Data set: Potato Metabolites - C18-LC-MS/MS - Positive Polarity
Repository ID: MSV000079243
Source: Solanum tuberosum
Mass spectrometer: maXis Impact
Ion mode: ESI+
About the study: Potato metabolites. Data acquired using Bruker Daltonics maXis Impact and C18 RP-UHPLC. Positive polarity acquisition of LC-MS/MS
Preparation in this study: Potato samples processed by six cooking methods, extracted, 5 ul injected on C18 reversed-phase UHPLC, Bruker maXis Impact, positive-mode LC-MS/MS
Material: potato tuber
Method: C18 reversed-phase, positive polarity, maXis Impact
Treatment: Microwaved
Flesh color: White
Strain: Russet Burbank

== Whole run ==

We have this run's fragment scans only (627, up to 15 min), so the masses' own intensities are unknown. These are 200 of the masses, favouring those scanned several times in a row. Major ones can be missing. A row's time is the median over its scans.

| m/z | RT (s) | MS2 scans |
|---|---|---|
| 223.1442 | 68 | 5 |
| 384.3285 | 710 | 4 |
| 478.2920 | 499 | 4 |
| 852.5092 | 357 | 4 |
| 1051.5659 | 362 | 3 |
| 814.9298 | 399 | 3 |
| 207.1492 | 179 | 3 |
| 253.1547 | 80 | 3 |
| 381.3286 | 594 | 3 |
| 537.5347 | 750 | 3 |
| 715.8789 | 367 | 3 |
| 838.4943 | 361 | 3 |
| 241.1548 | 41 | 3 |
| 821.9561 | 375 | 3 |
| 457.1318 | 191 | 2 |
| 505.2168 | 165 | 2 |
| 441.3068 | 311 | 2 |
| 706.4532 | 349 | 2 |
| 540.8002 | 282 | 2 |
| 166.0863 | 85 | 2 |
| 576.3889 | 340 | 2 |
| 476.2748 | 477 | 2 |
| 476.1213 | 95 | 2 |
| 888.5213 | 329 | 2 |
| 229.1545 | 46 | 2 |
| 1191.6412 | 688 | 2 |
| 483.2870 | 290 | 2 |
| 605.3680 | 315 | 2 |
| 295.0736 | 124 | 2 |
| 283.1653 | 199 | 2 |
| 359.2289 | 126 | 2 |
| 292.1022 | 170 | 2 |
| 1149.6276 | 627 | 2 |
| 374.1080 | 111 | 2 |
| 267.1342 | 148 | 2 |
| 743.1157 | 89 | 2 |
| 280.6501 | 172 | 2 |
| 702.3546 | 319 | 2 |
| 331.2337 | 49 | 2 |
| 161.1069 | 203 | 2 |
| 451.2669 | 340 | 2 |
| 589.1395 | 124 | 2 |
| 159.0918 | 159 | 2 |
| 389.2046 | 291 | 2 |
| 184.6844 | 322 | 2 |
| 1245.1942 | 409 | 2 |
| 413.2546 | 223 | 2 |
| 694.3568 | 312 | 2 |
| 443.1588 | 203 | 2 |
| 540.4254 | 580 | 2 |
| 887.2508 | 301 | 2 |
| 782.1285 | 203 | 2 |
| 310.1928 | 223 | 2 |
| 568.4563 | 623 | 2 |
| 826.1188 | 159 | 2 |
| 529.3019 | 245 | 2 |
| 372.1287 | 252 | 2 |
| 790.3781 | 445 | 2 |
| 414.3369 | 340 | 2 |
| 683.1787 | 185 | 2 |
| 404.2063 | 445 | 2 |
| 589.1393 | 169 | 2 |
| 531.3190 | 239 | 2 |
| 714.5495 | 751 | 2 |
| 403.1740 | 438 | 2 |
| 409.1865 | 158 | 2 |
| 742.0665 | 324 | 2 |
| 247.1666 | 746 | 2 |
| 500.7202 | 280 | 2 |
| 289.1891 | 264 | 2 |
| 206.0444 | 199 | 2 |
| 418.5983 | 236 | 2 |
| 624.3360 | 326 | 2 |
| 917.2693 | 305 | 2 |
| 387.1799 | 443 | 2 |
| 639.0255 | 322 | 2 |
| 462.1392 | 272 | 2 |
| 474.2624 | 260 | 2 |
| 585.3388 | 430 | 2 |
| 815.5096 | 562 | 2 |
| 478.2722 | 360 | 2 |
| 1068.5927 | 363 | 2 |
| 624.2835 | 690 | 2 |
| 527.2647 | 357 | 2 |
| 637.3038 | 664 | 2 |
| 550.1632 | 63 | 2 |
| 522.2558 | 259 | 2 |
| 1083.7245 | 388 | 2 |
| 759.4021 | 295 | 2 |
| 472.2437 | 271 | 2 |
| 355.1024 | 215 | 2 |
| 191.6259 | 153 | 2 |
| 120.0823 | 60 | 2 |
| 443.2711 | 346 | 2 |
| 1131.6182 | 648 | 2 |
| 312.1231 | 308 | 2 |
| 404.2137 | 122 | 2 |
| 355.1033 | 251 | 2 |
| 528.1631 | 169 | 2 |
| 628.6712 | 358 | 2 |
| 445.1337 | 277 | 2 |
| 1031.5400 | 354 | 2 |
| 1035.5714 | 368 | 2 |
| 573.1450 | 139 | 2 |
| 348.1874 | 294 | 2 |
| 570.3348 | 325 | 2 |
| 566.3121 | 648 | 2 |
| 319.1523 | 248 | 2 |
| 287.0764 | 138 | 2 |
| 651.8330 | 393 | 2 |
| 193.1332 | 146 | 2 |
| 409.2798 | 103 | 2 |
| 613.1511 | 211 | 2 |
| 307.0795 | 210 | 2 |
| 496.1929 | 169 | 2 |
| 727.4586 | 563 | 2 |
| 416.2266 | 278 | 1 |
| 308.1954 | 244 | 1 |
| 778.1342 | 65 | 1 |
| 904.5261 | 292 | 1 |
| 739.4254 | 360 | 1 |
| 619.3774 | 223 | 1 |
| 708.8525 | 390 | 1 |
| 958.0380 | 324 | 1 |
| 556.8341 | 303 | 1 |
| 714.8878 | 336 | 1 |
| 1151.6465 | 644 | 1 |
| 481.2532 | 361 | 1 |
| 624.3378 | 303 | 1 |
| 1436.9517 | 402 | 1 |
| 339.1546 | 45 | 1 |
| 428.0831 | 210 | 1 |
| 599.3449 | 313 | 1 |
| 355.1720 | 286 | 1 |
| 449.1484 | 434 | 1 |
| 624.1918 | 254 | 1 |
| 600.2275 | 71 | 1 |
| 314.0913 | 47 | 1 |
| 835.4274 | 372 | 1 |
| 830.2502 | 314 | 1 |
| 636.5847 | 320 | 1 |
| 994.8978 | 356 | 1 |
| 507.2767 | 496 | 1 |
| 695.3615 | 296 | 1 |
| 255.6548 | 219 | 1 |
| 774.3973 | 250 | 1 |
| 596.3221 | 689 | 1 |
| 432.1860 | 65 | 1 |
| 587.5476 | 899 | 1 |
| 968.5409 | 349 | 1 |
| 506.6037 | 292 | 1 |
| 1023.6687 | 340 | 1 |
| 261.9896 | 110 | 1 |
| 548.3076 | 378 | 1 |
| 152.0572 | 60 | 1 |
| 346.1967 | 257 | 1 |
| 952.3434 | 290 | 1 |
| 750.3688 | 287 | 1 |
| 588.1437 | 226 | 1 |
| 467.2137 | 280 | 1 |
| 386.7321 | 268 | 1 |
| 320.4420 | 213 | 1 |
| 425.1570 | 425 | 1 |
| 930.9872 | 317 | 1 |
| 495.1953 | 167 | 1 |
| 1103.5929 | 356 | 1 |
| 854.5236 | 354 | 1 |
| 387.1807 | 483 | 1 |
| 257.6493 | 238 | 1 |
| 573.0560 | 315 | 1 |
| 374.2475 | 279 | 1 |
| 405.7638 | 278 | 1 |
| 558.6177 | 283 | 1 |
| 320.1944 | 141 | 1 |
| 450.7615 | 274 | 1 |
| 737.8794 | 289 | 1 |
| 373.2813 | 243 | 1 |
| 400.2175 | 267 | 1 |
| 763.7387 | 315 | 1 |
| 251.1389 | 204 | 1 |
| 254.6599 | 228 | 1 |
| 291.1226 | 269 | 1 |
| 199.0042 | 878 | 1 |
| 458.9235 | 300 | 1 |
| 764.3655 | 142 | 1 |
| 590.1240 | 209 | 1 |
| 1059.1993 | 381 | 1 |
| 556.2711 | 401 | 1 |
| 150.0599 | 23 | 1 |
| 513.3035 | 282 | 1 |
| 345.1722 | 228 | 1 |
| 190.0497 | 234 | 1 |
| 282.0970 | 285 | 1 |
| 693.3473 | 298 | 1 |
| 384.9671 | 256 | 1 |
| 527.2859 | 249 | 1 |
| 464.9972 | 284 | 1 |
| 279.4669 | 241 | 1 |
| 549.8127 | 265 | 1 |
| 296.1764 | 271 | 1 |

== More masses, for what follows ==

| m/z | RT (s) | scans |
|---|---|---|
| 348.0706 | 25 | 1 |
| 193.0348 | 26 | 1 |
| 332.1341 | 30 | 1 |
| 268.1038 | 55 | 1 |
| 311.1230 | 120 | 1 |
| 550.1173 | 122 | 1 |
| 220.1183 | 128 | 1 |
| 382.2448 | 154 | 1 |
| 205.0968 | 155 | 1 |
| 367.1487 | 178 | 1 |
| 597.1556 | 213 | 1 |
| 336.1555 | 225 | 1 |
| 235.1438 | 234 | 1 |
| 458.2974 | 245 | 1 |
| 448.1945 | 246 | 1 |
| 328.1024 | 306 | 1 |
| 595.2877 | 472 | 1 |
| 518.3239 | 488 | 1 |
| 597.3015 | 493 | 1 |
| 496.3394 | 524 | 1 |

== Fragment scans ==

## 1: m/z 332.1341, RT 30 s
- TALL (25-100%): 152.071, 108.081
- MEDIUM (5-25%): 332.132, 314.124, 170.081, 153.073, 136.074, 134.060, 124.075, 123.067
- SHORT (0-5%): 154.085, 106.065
[M+H]+ of C14H21NO8; a weak lead is Pyridoxine + O-Hex, Cc1ncc(COC2OC(CO)C(O)C(O)C2O)c(CO)c1O or something close to it. (p = 0.67).
Peaks: m/z 332.132 precursor | m/z 314.124 C14H20NO7+ | m/z 170.081 C8H12NO3+ | m/z 154.085 C8H12NO2+ | m/z 152.071 C8H10NO2+ | m/z 134.060 C8H8NO+ | m/z 124.075 C7H10NO+ | m/z 108.081 C7H10N+ | m/z 106.065 C7H8N+
Ranked candidates for C14H21NO8 [M+H]+: Pyridoxine + O-Hex, Cc1ncc(COC2OC(CO)C(O)C(O)C2O)c(CO)c1O 24% | Cc1ncc(COCC2OC(O)C(O)C(O)C2O)c(CO)c1O 6% | Cc1ncc(COC2(CO)OC(CO)C(O)C2O)c(CO)c1O 4% | something else 66%

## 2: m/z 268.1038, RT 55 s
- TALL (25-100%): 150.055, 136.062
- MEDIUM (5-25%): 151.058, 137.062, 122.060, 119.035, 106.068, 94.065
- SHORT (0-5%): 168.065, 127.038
[M+H]+ of C10H13N5O4, probably Adenosine, Nc1ncnc2c1ncn2C1OC(CO)C(O)C1O. (p = 0.71). Likely class: Purine nucleosides.
Peaks: m/z 150.055 C8H8NO2+ | m/z 136.062 C5H6N5+ protonated adenine | m/z 122.060 C7H8NO+ | m/z 94.065 C6H8N+
Ranked candidates for C10H13N5O4 [M+H]+: Adenosine, Nc1ncnc2c1ncn2C1OC(CO)C(O)C1O 71% | something else 29%

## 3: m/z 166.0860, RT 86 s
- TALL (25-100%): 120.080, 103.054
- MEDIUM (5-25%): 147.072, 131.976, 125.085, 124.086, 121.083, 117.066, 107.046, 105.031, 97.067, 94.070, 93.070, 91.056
[M+H]+ of C9H11NO2, probably Phenylalanine, NC(Cc1ccccc1)C(=O)O. A better scan would help confirm this. (p = 0.73).
Peaks: m/z 103.054 C8H7+ | m/z 93.070 C7H9+ (piece *Cc1ccccc1)
Ranked candidates for C9H11NO2 [M+H]+: Phenylalanine, NC(Cc1ccccc1)C(=O)O 73% | 2-amino-2-cyclohepta-2,4,6-trien-1-ylacetic acid, NC(C(=O)O)C1C=CC=CC=C1 6% | something else 21%

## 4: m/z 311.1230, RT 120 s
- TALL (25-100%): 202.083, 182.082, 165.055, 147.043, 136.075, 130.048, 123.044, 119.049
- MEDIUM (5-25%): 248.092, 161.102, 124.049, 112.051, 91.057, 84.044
[M+H]+ of C14H18N2O6, probably Glutamyltyrosine, NC(CCC(=O)NC(Cc1ccc(O)cc1)C(=O)O)C(=O)O. (p = 0.78).
Peaks: m/z 248.092 C13H14NO4+ | m/z 182.082 C9H12NO3+ (piece *NC(Cc1ccc(O)cc1)C(=O)O) | m/z 165.055 C9H9O3+ (piece *C(Cc1ccc(O)cc1)C(=O)O) | m/z 147.043 C9H7O2+ | m/z 136.075 C8H10NO+ tyrosine immonium | m/z 123.044 C7H7O2+ | m/z 119.049 C8H7O+ | m/z 84.044 C4H6NO+
Ranked candidates for C14H18N2O6 [M+H]+: Glutamyltyrosine, NC(CCC(=O)NC(Cc1ccc(O)cc1)C(=O)O)C(=O)O 78% | something else 22%

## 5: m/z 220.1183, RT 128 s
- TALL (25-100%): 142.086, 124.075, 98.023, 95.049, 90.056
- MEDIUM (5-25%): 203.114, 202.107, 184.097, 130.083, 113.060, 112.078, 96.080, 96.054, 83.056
[M+H]+ of C9H17NO5, probably pantothenic acid, CC(C)(CO)C(O)C(=O)NCCC(=O)O. (p = 0.87). Likely class: Organooxygen compounds.
Peaks: m/z 202.107 C9H16NO4+ | m/z 184.097 C9H14NO3+ | m/z 142.086 C7H12NO2+ | m/z 124.075 C7H10NO+ | m/z 113.060 C6H9O2+ | m/z 98.023 C4H4NO2+ | m/z 96.080 C6H10N+ | m/z 95.049 C6H7O+ | m/z 90.056 C3H8NO2+
Ranked candidates for C9H17NO5 [M+H]+: pantothenic acid, CC(C)(CO)C(O)C(=O)NCCC(=O)O 87% | something else 13%

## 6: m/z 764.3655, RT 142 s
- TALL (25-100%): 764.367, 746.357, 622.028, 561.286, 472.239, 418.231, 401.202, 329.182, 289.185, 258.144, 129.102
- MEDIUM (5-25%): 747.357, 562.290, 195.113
[M+H]+ of C31H53N7O15; a weak lead is CC(=O)NC1C(O)OC(CO)C(O)C1OC(C)C(=O)NC(C)C(=O)NC(CCC(=O)NC(CCCCN)C(=O)NC(C)C(=O)NC(C)C(=O)O)C(=O)O or something close to it. (p = 0.60). Likely class: Polypeptides.
Peaks: m/z 764.367 precursor | m/z 746.357 C31H52N7O14+ | m/z 195.113 C10H15N2O2+

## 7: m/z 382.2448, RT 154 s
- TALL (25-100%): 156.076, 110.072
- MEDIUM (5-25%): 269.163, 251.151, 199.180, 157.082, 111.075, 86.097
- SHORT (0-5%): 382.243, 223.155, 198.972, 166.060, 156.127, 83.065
[M+H]+ of C18H31N5O4; a weak lead is CCC(C)C(NC(=O)C(N)CC(C)C)C(=O)NC(Cc1cnc[nH]1)C(=O)O or something close to it. (p = 0.51). Likely class: Polypeptides.
Peaks: m/z 382.243 precursor | m/z 251.151 C12H19N4O2+ | m/z 199.180 C11H23N2O+ | m/z 166.060 C7H8N3O2+ | m/z 156.076 C6H10N3O2+ | m/z 110.072 C5H8N3+ | m/z 86.097 C5H12N+

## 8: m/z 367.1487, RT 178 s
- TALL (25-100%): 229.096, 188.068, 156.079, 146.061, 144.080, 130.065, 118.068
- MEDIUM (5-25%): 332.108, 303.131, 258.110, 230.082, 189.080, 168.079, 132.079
Tentatively 1-beta-D-Glucopyranosyl-L-tryptophan, NC(Cc1cn(C2OC(CO)C(O)C(O)C2O)c2ccccc12)C(=O)O (C17H22N2O7, [M+H]+). (p = 0.66). Likely class: Nucleoside and nucleotide analogues.
Peaks: m/z 303.131 C13H21NO7+• | m/z 258.110 C12H18O6+• | m/z 230.082 C13H12NO3+ | m/z 229.096 C13H13N2O2+ | m/z 189.080 C11H11NO2+• | m/z 168.079 C9H12O3+• | m/z 146.061 C9H8NO+ | m/z 144.080 C10H10N+ | m/z 130.065 C9H8N+
Ranked candidates for C17H22N2O7 [M+H]+: 1-beta-D-Glucopyranosyl-L-tryptophan, NC(Cc1cn(C2OC(CO)C(O)C(O)C2O)c2ccccc12)C(=O)O 66% | Tryptophan 2-C-mannoside, NC(Cc1c(C2OC(CO)C(O)C(O)C2O)[nH]c2ccccc12)C(=O)O 9% | something else 25%

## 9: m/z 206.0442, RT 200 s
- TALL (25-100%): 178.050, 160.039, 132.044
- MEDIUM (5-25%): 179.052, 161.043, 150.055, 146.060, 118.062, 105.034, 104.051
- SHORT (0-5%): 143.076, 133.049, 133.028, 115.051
Tentative: xanthurenic acid (C10H7NO4, [M+H]+), O=C(O)c1cc(O)c2cccc(O)c2n1, or a close isomer.
Peaks: m/z 178.050 C9H8NO3+ | m/z 160.039 C9H6NO2+ | m/z 132.044 C8H6NO+ | m/z 104.051 C7H6N+

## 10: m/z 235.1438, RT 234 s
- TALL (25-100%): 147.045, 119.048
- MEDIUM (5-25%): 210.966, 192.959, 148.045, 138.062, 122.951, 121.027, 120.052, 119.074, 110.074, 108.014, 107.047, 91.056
Tentatively Coumaroyl putrescin, NCCCCNC(=O)C=Cc1ccc(O)cc1 (C13H18N2O2, [M+H]+). (p = 0.51). Likely class: Cinnamic acids and derivatives.
Peaks: m/z 147.045 C9H7O2+ | m/z 119.048 C8H7O+
Ranked candidates for C13H18N2O2 [M+H]+: Coumaroyl putrescin, NCCCCNC(=O)C=Cc1ccc(O)cc1 51% | something else 49%

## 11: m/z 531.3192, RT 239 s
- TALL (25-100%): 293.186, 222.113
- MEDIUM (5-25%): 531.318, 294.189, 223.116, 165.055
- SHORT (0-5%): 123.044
[M+H]+ of C28H42N4O6, probably Kukoamine A, O=C(CCc1ccc(O)c(O)c1)NCCCNCCCCNCCCNC(=O)CCc1ccc(O)c(O)c1. (p = 0.81).
Peaks: m/z 531.318 precursor | m/z 293.186 C16H25N2O3+ (piece *CCCCNCCCNC(=O)CCc1ccc(O)c(O)c1) | m/z 222.113 C12H16NO3+ (piece *CCCNC(=O)CCc1ccc(O)c(O)c1) | m/z 165.055 C9H9O3+ (piece *C(=O)CCc1ccc(O)c(O)c1)
Ranked candidates for C28H42N4O6 [M+H]+: Kukoamine A, O=C(CCc1ccc(O)c(O)c1)NCCCNCCCCNCCCNC(=O)CCc1ccc(O)c(O)c1 81% | Kukoamine B, NCCCN(CCCCNCCCNC(=O)CCc1ccc(O)c(O)c1)C(=O)CCc1ccc(O)c(O)c1 14% | something else 5%

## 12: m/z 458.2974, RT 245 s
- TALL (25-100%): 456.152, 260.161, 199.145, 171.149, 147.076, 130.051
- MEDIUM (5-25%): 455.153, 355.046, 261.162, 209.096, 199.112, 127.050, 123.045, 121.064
[M+H]+ of C21H39N5O6; a weak lead is CCC(C)C(NC(=O)C(NC(=O)C(N)C(C)C)C(C)C)C(=O)NC(CCC(N)=O)C(=O)O or something close to it. A better scan would help confirm this. (p = 0.51).
Peaks: m/z 260.161 C11H22N3O4+ | m/z 209.096 C15H13O+ | m/z 199.145 C10H19N2O2+ | m/z 199.112 C14H15O+ | m/z 171.149 C9H19N2O+ | m/z 147.076 C5H11N2O3+ | m/z 130.051 C5H8NO3+ | m/z 127.050 C5H7N2O2+ | m/z 123.045 C7H7O2+
Ranked candidates for C21H39N5O6 [M+H]+: CCC(C)C(NC(=O)C(NC(=O)C(N)C(C)C)C(C)C)C(=O)NC(CCC(N)=O)C(=O)O 24% | CC(C)CC(NC(=O)C(NC(=O)C(N)C(C)C)C(C)C)C(=O)NC(CCC(N)=O)C(=O)O (in silico) 9% | something else 67%

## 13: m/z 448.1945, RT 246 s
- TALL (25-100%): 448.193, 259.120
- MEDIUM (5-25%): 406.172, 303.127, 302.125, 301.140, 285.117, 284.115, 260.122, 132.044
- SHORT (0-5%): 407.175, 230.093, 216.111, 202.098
Tentatively NC1=NC2NCC(CNc3ccc(C(=O)NC(CCC(=O)O)C(=O)O)cc3)NC2C(=O)N1 (C19H25N7O6, [M+H]+). (p = 0.58). Likely class: Carboxylic acids and derivatives.
Peaks: m/z 448.193 precursor | m/z 406.172 C18H24N5O6+ | m/z 302.125 C14H16N5O3+ | m/z 230.093 C12H12N3O2+ | m/z 132.044 C8H6NO+
Ranked candidates for C19H25N7O6 [M+H]+: NC1=NC2NCC(CNc3ccc(C(=O)NC(CCC(=O)O)C(=O)O)cc3)NC2C(=O)N1 58% | something else 42%

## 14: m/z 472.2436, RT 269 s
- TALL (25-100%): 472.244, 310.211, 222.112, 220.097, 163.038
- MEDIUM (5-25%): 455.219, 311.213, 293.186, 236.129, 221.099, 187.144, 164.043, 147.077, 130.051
Tentatively O=C(C=Cc1ccc(O)c(O)c1)NCCCNCCCCNC(=O)CCc1ccc(O)c(O)c1 (C25H33N3O6, [M+H]+). (p = 0.61).
Peaks: m/z 472.244 precursor | m/z 455.219 C25H31N2O6+ | m/z 310.211 C16H28N3O3+ | m/z 293.186 C16H25N2O3+ | m/z 236.129 C13H18NO3+ | m/z 222.112 C12H16NO3+ | m/z 220.097 C12H14NO3+ | m/z 187.144 C9H19N2O2+ | m/z 163.038 C9H7O3+ | m/z 147.077 C5H11N2O3+ | m/z 130.051 C5H8NO3+
Ranked candidates for C25H33N3O6 [M+H]+: O=C(C=Cc1ccc(O)c(O)c1)NCCCNCCCCNC(=O)CCc1ccc(O)c(O)c1 61% | something else 39%

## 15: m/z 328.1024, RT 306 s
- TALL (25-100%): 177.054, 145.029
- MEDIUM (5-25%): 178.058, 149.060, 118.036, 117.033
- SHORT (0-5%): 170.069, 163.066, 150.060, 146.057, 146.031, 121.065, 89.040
Tentative: feruloyl malate (C14H14O8, [M+NH4]+), COc1cc(C=CC(=O)OC(CC(=O)O)C(=O)O)ccc1O, or a close isomer. (Phenylpropanoids and polyketides / Cinnamic acids and derivatives).
Peaks: m/z 177.054 C10H9O3+ | m/z 149.060 C9H9O2+ | m/z 145.029 C9H5O2+ | m/z 117.033 C8H5O+

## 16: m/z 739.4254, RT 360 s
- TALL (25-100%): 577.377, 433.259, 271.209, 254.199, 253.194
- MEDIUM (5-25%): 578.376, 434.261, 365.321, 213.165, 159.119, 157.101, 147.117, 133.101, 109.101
[M+H-H2O]+ of C39H64O14; a weak lead is CC(CCC1(O)OC2CC3C4CC=C5CC(OC6OC(CO)C(O)C(O)C6O)CCC5(C)C4CCC3(C)C2C1C)COC1OC(CO)C(O)C(O)C1O or something close to it. (p = 0.51). Likely class: Steroids and steroid derivatives.
Peaks: m/z 577.377 C33H53O8+ | m/z 433.259 C25H37O6+ | m/z 365.321 C27H41+ | m/z 253.194 C19H25+ | m/z 213.165 C16H21+ | m/z 157.101 C12H13+ | m/z 147.117 C11H15+ | m/z 133.101 C10H13+ | m/z 109.101 C8H13+
Ranked candidates: CC(CCC1(O)OC2CC3C4CC=C5CC(OC6OC(CO)C(O)C(O)C6O)CCC5(C)C4CCC3(C)C2C1C)COC1OC(CO)C(O)C(O)C1O as [M+H-H2O]+ 12% | Funkioside C, CC1CCC2(OC1)OC1CC3C4CC=C5CC(OC6OC(CO)C(OC7OC(CO)C(O)C(O)C7O)C(O)C6O)CCC5(C)C4CCC3(C)C1C2C as [M+H]+ 12% | Melongoside F, CC1CCC2(OC1)OC1CC3C4CC=C5CC(OC6OC(CO)C(O)C(O)C6OC6OC(CO)C(O)C(O)C6O)CCC5(C)C4CCC3(C)C1C2C as [M+H]+ 7% | CC1CCC2(OC1)OC1CC3C4CC=C5CC(OC6OC(CO)C(O)C(OC7OC(CO)C(O)C(O)C7O)C6O)CCC5(C)C4CCC3(C)C1C2C as [M+H]+ 4% | something else 65%

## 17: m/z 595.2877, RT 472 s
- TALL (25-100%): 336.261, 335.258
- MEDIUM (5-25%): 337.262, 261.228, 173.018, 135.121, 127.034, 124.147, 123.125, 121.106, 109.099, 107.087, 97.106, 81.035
Tentatively the lipid LPI 18:3 (C27H47O12P, [M+H]+). A better scan would help confirm this. (p = 0.54).
Peaks: m/z 335.258 C21H35O3+

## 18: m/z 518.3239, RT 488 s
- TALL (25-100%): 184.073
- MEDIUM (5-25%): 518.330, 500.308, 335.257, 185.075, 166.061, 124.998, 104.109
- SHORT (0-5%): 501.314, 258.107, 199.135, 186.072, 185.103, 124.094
Tentatively the lipid LPC 18:3 (C26H48NO7P, [M+H]+). (p = 0.58).
Peaks: m/z 518.330 precursor | m/z 335.257 C21H35O3+ | m/z 184.073 C5H15NO4P+

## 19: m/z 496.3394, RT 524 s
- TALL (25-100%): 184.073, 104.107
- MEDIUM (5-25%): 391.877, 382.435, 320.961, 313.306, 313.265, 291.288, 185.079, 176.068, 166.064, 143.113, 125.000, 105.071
[M+H]+ of LPC 16:0, C24H50NO7P (rule-based lipid annotation). Branching and the place of the chain on the backbone are not determined.
Peaks: m/z 184.073 C5H15NO4P+ | m/z 166.064 C12H8N+ | m/z 125.000 C2H6O4P+ | m/z 104.107 C5H14NO+

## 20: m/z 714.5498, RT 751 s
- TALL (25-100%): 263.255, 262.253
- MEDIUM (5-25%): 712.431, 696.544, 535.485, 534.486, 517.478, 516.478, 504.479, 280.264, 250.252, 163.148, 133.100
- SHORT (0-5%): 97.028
Tentatively the lipid HexCer 34:2;O3 (C40H75NO9, [M+H]+). (p = 0.51).
Peaks: m/z 696.544 C40H74NO8+ | m/z 535.485 C38H63O+ | m/z 534.486 C34H64NO3+ | m/z 517.478 C38H61+ | m/z 516.478 C34H62NO2+ | m/z 504.479 C33H62NO2+ | m/z 280.264 C18H34NO+ | m/z 262.253 C18H32N+ | m/z 250.252 C17H32N+ | m/z 163.148 C12H19+ | m/z 133.100 C10H13+ | m/z 97.028 C5H5O2+

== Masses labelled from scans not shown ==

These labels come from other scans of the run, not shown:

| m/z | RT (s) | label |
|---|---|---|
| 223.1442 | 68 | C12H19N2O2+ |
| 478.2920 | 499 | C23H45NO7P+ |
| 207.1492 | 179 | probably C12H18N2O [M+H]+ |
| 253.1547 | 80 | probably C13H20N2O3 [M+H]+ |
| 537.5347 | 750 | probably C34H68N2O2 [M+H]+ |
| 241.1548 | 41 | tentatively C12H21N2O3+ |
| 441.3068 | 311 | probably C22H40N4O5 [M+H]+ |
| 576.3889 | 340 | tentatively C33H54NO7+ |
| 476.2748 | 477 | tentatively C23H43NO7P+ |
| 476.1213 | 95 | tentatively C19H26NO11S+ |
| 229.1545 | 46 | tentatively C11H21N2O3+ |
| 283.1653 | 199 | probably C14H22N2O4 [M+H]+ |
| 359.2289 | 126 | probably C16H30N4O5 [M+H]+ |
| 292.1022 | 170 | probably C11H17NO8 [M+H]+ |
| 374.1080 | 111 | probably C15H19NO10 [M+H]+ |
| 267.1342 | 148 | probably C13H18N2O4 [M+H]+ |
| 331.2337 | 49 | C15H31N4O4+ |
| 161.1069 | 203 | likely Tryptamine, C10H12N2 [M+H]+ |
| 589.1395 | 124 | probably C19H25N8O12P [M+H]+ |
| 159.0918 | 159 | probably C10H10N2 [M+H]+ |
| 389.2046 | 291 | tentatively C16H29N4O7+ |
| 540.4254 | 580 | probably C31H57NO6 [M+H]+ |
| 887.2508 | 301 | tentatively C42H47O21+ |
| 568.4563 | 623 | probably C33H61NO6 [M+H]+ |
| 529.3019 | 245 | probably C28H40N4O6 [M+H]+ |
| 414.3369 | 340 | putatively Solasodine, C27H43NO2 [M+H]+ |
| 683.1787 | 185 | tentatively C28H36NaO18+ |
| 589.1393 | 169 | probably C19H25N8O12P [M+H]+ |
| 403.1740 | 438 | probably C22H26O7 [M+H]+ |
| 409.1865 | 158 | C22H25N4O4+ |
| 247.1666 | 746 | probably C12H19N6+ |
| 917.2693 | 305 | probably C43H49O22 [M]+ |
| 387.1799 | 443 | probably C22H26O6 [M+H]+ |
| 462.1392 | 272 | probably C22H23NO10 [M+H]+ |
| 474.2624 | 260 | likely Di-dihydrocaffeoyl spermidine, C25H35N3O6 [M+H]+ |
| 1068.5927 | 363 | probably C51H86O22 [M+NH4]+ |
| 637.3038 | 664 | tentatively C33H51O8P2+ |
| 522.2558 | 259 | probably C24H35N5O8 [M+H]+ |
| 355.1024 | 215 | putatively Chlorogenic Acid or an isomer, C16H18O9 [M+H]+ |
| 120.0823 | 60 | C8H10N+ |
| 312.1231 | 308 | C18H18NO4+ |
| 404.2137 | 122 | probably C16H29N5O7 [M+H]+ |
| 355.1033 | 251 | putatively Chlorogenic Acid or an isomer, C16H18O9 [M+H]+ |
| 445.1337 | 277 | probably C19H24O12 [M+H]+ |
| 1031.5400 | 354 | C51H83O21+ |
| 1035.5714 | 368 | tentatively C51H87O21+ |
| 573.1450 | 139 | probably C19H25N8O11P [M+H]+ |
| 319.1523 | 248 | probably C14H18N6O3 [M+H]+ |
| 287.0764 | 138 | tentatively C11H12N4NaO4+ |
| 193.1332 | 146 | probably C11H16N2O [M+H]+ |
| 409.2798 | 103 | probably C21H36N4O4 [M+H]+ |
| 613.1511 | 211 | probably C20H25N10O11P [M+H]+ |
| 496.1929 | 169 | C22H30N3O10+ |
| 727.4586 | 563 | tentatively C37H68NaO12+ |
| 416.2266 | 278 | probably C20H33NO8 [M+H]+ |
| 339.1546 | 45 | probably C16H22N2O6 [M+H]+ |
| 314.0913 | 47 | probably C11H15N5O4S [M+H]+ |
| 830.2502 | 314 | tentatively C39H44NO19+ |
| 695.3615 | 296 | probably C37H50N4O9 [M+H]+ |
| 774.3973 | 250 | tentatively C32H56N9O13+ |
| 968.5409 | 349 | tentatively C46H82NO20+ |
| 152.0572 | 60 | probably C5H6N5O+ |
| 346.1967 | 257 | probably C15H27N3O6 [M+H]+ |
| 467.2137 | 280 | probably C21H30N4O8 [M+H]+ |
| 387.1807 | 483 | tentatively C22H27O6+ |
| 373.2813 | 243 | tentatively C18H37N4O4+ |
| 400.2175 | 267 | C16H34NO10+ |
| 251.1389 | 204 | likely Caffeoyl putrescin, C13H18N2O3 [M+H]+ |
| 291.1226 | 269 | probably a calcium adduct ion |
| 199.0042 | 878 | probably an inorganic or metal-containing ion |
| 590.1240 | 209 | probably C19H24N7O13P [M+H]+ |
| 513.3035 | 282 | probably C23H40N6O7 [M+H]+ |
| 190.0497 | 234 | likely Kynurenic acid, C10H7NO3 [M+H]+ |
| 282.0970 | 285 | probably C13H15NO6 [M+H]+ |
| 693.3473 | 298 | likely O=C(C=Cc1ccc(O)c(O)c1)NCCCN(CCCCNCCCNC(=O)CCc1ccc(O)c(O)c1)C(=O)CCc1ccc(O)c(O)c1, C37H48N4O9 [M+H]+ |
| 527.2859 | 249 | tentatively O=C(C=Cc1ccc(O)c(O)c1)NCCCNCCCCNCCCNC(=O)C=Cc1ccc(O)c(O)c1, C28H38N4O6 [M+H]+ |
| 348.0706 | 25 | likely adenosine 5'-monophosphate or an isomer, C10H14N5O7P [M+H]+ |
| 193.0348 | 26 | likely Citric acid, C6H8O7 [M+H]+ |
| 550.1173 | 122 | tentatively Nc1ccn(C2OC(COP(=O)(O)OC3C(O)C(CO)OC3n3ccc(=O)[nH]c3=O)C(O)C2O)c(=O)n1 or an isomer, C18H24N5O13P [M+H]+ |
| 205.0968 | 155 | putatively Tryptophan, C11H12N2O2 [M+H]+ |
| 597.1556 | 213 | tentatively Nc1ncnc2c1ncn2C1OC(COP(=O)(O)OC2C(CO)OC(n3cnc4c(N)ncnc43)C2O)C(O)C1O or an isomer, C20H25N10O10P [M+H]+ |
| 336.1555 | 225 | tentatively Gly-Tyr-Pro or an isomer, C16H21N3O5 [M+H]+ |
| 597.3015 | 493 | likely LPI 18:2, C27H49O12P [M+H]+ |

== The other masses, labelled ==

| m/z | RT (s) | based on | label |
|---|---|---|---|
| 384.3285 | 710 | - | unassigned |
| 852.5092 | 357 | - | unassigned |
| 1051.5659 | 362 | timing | probably [M+H]+ of the molecule that gives 1068.5927 (C51H86O22) |
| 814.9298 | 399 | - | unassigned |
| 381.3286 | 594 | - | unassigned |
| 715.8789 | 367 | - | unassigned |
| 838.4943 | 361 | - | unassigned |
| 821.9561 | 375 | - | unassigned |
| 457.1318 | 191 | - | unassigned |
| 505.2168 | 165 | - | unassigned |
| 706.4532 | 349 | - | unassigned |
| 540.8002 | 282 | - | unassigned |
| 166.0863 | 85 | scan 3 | likely Phenylalanine, C9H11NO2 [M+H]+ |
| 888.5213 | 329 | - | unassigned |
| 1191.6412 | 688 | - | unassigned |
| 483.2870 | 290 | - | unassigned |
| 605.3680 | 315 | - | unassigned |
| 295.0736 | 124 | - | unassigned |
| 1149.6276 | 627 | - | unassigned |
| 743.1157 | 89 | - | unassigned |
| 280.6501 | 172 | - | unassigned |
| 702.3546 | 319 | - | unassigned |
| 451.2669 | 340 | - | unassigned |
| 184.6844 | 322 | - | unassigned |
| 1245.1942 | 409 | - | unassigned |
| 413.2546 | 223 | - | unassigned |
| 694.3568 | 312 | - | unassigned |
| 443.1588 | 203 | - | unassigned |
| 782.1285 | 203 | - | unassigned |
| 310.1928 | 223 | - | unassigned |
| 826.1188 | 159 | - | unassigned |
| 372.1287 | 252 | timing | probably [M+NH4]+ of the molecule that gives 355.1033 (putatively Chlorogenic Acid or an isomer) |
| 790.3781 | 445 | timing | probably [2M+NH4]+ of the molecule that gives 387.1799 (C22H26O6) |
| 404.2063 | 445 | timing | probably [M+NH4]+ of the molecule that gives 387.1799 (C22H26O6) |
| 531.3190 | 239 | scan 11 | likely Kukoamine A, C28H42N4O6 [M+H]+ |
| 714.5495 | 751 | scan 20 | tentatively HexCer 34:2;O3, C40H75NO9 [M+H]+ |
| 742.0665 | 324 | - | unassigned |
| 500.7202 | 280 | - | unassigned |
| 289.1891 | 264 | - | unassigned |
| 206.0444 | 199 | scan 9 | tentatively xanthurenic acid or an isomer, C10H7NO4 [M+H]+ |
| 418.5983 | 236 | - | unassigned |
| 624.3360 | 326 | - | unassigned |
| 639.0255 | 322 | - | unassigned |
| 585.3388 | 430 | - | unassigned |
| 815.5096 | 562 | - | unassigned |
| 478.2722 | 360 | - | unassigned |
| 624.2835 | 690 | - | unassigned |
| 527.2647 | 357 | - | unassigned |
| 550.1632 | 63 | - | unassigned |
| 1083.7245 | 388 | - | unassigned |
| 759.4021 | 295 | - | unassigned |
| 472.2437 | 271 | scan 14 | tentatively O=C(C=Cc1ccc(O)c(O)c1)NCCCNCCCCNC(=O)CCc1ccc(O)c(O)c1, C25H33N3O6 [M+H]+ |
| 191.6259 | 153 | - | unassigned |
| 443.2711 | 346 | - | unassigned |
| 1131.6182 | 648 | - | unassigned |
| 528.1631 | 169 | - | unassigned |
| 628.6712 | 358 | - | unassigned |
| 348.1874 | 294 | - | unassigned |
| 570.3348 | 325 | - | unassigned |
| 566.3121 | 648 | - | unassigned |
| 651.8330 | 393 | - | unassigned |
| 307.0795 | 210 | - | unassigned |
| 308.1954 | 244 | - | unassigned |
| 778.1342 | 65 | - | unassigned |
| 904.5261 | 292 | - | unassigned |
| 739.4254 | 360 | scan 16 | tentatively CC(CCC1(O)OC2CC3C4CC=C5CC(OC6OC(CO)C(O)C(O)C6O)CCC5(C)C4CCC3(C)C2C1C)COC1OC(CO)C(O)C(O)C1O or an isomer, C39H64O14 [M+H-H2O]+ |
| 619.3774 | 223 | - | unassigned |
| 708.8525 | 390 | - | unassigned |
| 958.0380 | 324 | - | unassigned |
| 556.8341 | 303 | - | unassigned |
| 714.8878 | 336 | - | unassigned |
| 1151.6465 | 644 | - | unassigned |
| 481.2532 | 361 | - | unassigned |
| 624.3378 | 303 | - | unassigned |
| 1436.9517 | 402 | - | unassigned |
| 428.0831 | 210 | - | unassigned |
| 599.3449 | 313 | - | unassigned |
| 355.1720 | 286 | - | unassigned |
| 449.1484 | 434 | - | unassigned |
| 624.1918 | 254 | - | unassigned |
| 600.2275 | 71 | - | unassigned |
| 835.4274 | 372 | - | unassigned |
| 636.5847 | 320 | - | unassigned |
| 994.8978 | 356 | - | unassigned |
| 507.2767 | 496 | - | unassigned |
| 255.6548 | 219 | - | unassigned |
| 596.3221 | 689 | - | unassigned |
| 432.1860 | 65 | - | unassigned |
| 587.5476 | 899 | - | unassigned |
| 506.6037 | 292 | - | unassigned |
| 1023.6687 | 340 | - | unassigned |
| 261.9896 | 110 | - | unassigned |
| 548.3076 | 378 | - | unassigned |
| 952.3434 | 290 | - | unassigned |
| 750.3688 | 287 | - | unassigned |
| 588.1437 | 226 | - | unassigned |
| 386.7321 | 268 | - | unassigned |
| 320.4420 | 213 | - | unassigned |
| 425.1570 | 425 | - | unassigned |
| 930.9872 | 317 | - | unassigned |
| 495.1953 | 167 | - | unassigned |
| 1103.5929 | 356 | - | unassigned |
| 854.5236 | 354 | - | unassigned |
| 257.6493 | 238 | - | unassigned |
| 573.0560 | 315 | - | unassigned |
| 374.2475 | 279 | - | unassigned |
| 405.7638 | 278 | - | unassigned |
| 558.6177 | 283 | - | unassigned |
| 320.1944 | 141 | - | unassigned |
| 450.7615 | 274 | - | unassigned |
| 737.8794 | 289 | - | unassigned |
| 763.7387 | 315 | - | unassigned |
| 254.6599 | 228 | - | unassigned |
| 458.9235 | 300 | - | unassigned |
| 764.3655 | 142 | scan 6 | tentatively CC(=O)NC1C(O)OC(CO)C(O)C1OC(C)C(=O)NC(C)C(=O)NC(CCC(=O)NC(CCCCN)C(=O)NC(C)C(=O)NC(C)C(=O)O)C(=O)O or an isomer, C31H53N7O15 [M+H]+ |
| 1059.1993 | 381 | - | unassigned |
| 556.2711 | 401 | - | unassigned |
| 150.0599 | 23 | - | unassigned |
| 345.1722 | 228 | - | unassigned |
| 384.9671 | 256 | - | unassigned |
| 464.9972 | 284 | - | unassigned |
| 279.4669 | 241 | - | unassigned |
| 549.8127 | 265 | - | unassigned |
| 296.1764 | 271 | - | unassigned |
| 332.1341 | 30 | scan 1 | tentatively Pyridoxine + O-Hex or an isomer, C14H21NO8 [M+H]+ |
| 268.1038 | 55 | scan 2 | likely Adenosine, C10H13N5O4 [M+H]+ |
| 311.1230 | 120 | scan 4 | likely Glutamyltyrosine, C14H18N2O6 [M+H]+ |
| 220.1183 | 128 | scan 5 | likely pantothenic acid, C9H17NO5 [M+H]+ |
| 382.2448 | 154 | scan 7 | tentatively CCC(C)C(NC(=O)C(N)CC(C)C)C(=O)NC(Cc1cnc[nH]1)C(=O)O or an isomer, C18H31N5O4 [M+H]+ |
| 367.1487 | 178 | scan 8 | tentatively 1-beta-D-Glucopyranosyl-L-tryptophan, C17H22N2O7 [M+H]+ |
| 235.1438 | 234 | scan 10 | tentatively Coumaroyl putrescin, C13H18N2O2 [M+H]+ |
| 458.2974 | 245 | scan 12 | tentatively CCC(C)C(NC(=O)C(NC(=O)C(N)C(C)C)C(C)C)C(=O)NC(CCC(N)=O)C(=O)O or an isomer, C21H39N5O6 [M+H]+ |
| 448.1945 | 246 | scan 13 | tentatively NC1=NC2NCC(CNc3ccc(C(=O)NC(CCC(=O)O)C(=O)O)cc3)NC2C(=O)N1, C19H25N7O6 [M+H]+ |
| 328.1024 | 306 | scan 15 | tentatively feruloyl malate or an isomer, C14H14O8 [M+NH4]+ |
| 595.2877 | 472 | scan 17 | tentatively LPI 18:3, C27H47O12P [M+H]+ |
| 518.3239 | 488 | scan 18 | tentatively LPC 18:3, C26H48NO7P [M+H]+ |
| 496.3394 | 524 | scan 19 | LPC 16:0, C24H50NO7P [M+H]+ |

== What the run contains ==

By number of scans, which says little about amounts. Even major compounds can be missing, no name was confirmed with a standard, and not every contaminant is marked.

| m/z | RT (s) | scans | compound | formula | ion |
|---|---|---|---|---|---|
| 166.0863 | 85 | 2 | likely Phenylalanine | C9H11NO2 | [M+H]+ |
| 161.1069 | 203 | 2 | likely Tryptamine | C10H12N2 | [M+H]+ |
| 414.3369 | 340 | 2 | putatively Solasodine | C27H43NO2 | [M+H]+ |
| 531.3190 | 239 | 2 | likely Kukoamine A | C28H42N4O6 | [M+H]+ |
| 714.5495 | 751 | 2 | tentatively HexCer 34:2;O3 | C40H75NO9 | [M+H]+ |
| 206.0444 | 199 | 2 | tentatively xanthurenic acid or an isomer | C10H7NO4 | [M+H]+ |
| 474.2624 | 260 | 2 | likely Di-dihydrocaffeoyl spermidine | C25H35N3O6 | [M+H]+ |
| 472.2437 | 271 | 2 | tentatively O=C(C=Cc1ccc(O)c(O)c1)NCCCNCCCCNC(=O)CCc1ccc(O)c(O)c1 | C25H33N3O6 | [M+H]+ |
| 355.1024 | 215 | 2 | putatively Chlorogenic Acid or an isomer | C16H18O9 | [M+H]+ |
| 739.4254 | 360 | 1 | tentatively CC(CCC1(O)OC2CC3C4CC=C5CC(OC6OC(CO)C(O)C(O)C6O)CCC5(C)C4CCC3(C)C2C1C)COC1OC(CO)C(O)C(O)C1O or an isomer | C39H64O14 | [M+H-H2O]+ |
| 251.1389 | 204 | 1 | likely Caffeoyl putrescin | C13H18N2O3 | [M+H]+ |
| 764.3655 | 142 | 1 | tentatively CC(=O)NC1C(O)OC(CO)C(O)C1OC(C)C(=O)NC(C)C(=O)NC(CCC(=O)NC(CCCCN)C(=O)NC(C)C(=O)NC(C)C(=O)O)C(=O)O or an isomer | C31H53N7O15 | [M+H]+ |
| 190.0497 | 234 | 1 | likely Kynurenic acid | C10H7NO3 | [M+H]+ |
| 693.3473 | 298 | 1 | likely O=C(C=Cc1ccc(O)c(O)c1)NCCCN(CCCCNCCCNC(=O)CCc1ccc(O)c(O)c1)C(=O)CCc1ccc(O)c(O)c1 | C37H48N4O9 | [M+H]+ |
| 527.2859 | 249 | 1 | tentatively O=C(C=Cc1ccc(O)c(O)c1)NCCCNCCCCNCCCNC(=O)C=Cc1ccc(O)c(O)c1 | C28H38N4O6 | [M+H]+ |
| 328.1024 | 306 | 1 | tentatively feruloyl malate or an isomer | C14H14O8 | [M+NH4]+ |
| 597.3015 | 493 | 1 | likely LPI 18:2 | C27H49O12P | [M+H]+ |
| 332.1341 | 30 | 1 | tentatively Pyridoxine + O-Hex or an isomer | C14H21NO8 | [M+H]+ |
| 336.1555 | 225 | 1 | tentatively Gly-Tyr-Pro or an isomer | C16H21N3O5 | [M+H]+ |
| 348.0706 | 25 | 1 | likely adenosine 5'-monophosphate or an isomer | C10H14N5O7P | [M+H]+ |
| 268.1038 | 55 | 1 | likely Adenosine | C10H13N5O4 | [M+H]+ |
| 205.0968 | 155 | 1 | putatively Tryptophan | C11H12N2O2 | [M+H]+ |
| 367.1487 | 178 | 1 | tentatively 1-beta-D-Glucopyranosyl-L-tryptophan | C17H22N2O7 | [M+H]+ |
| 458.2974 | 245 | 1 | tentatively CCC(C)C(NC(=O)C(NC(=O)C(N)C(C)C)C(C)C)C(=O)NC(CCC(N)=O)C(=O)O or an isomer | C21H39N5O6 | [M+H]+ |
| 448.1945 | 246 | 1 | tentatively NC1=NC2NCC(CNc3ccc(C(=O)NC(CCC(=O)O)C(=O)O)cc3)NC2C(=O)N1 | C19H25N7O6 | [M+H]+ |
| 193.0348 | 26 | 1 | likely Citric acid | C6H8O7 | [M+H]+ |
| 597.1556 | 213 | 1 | tentatively Nc1ncnc2c1ncn2C1OC(COP(=O)(O)OC2C(CO)OC(n3cnc4c(N)ncnc43)C2O)C(O)C1O or an isomer | C20H25N10O10P | [M+H]+ |
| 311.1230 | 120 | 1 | likely Glutamyltyrosine | C14H18N2O6 | [M+H]+ |
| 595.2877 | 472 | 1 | tentatively LPI 18:3 | C27H47O12P | [M+H]+ |
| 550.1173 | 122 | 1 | tentatively Nc1ccn(C2OC(COP(=O)(O)OC3C(O)C(CO)OC3n3ccc(=O)[nH]c3=O)C(O)C2O)c(=O)n1 or an isomer | C18H24N5O13P | [M+H]+ |
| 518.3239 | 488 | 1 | tentatively LPC 18:3 | C26H48NO7P | [M+H]+ |
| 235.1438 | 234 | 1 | tentatively Coumaroyl putrescin | C13H18N2O2 | [M+H]+ |
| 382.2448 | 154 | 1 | tentatively CCC(C)C(NC(=O)C(N)CC(C)C)C(=O)NC(Cc1cnc[nH]1)C(=O)O or an isomer | C18H31N5O4 | [M+H]+ |
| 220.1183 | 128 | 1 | likely pantothenic acid | C9H17NO5 | [M+H]+ |
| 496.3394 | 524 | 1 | LPC 16:0 | C24H50NO7P | [M+H]+ |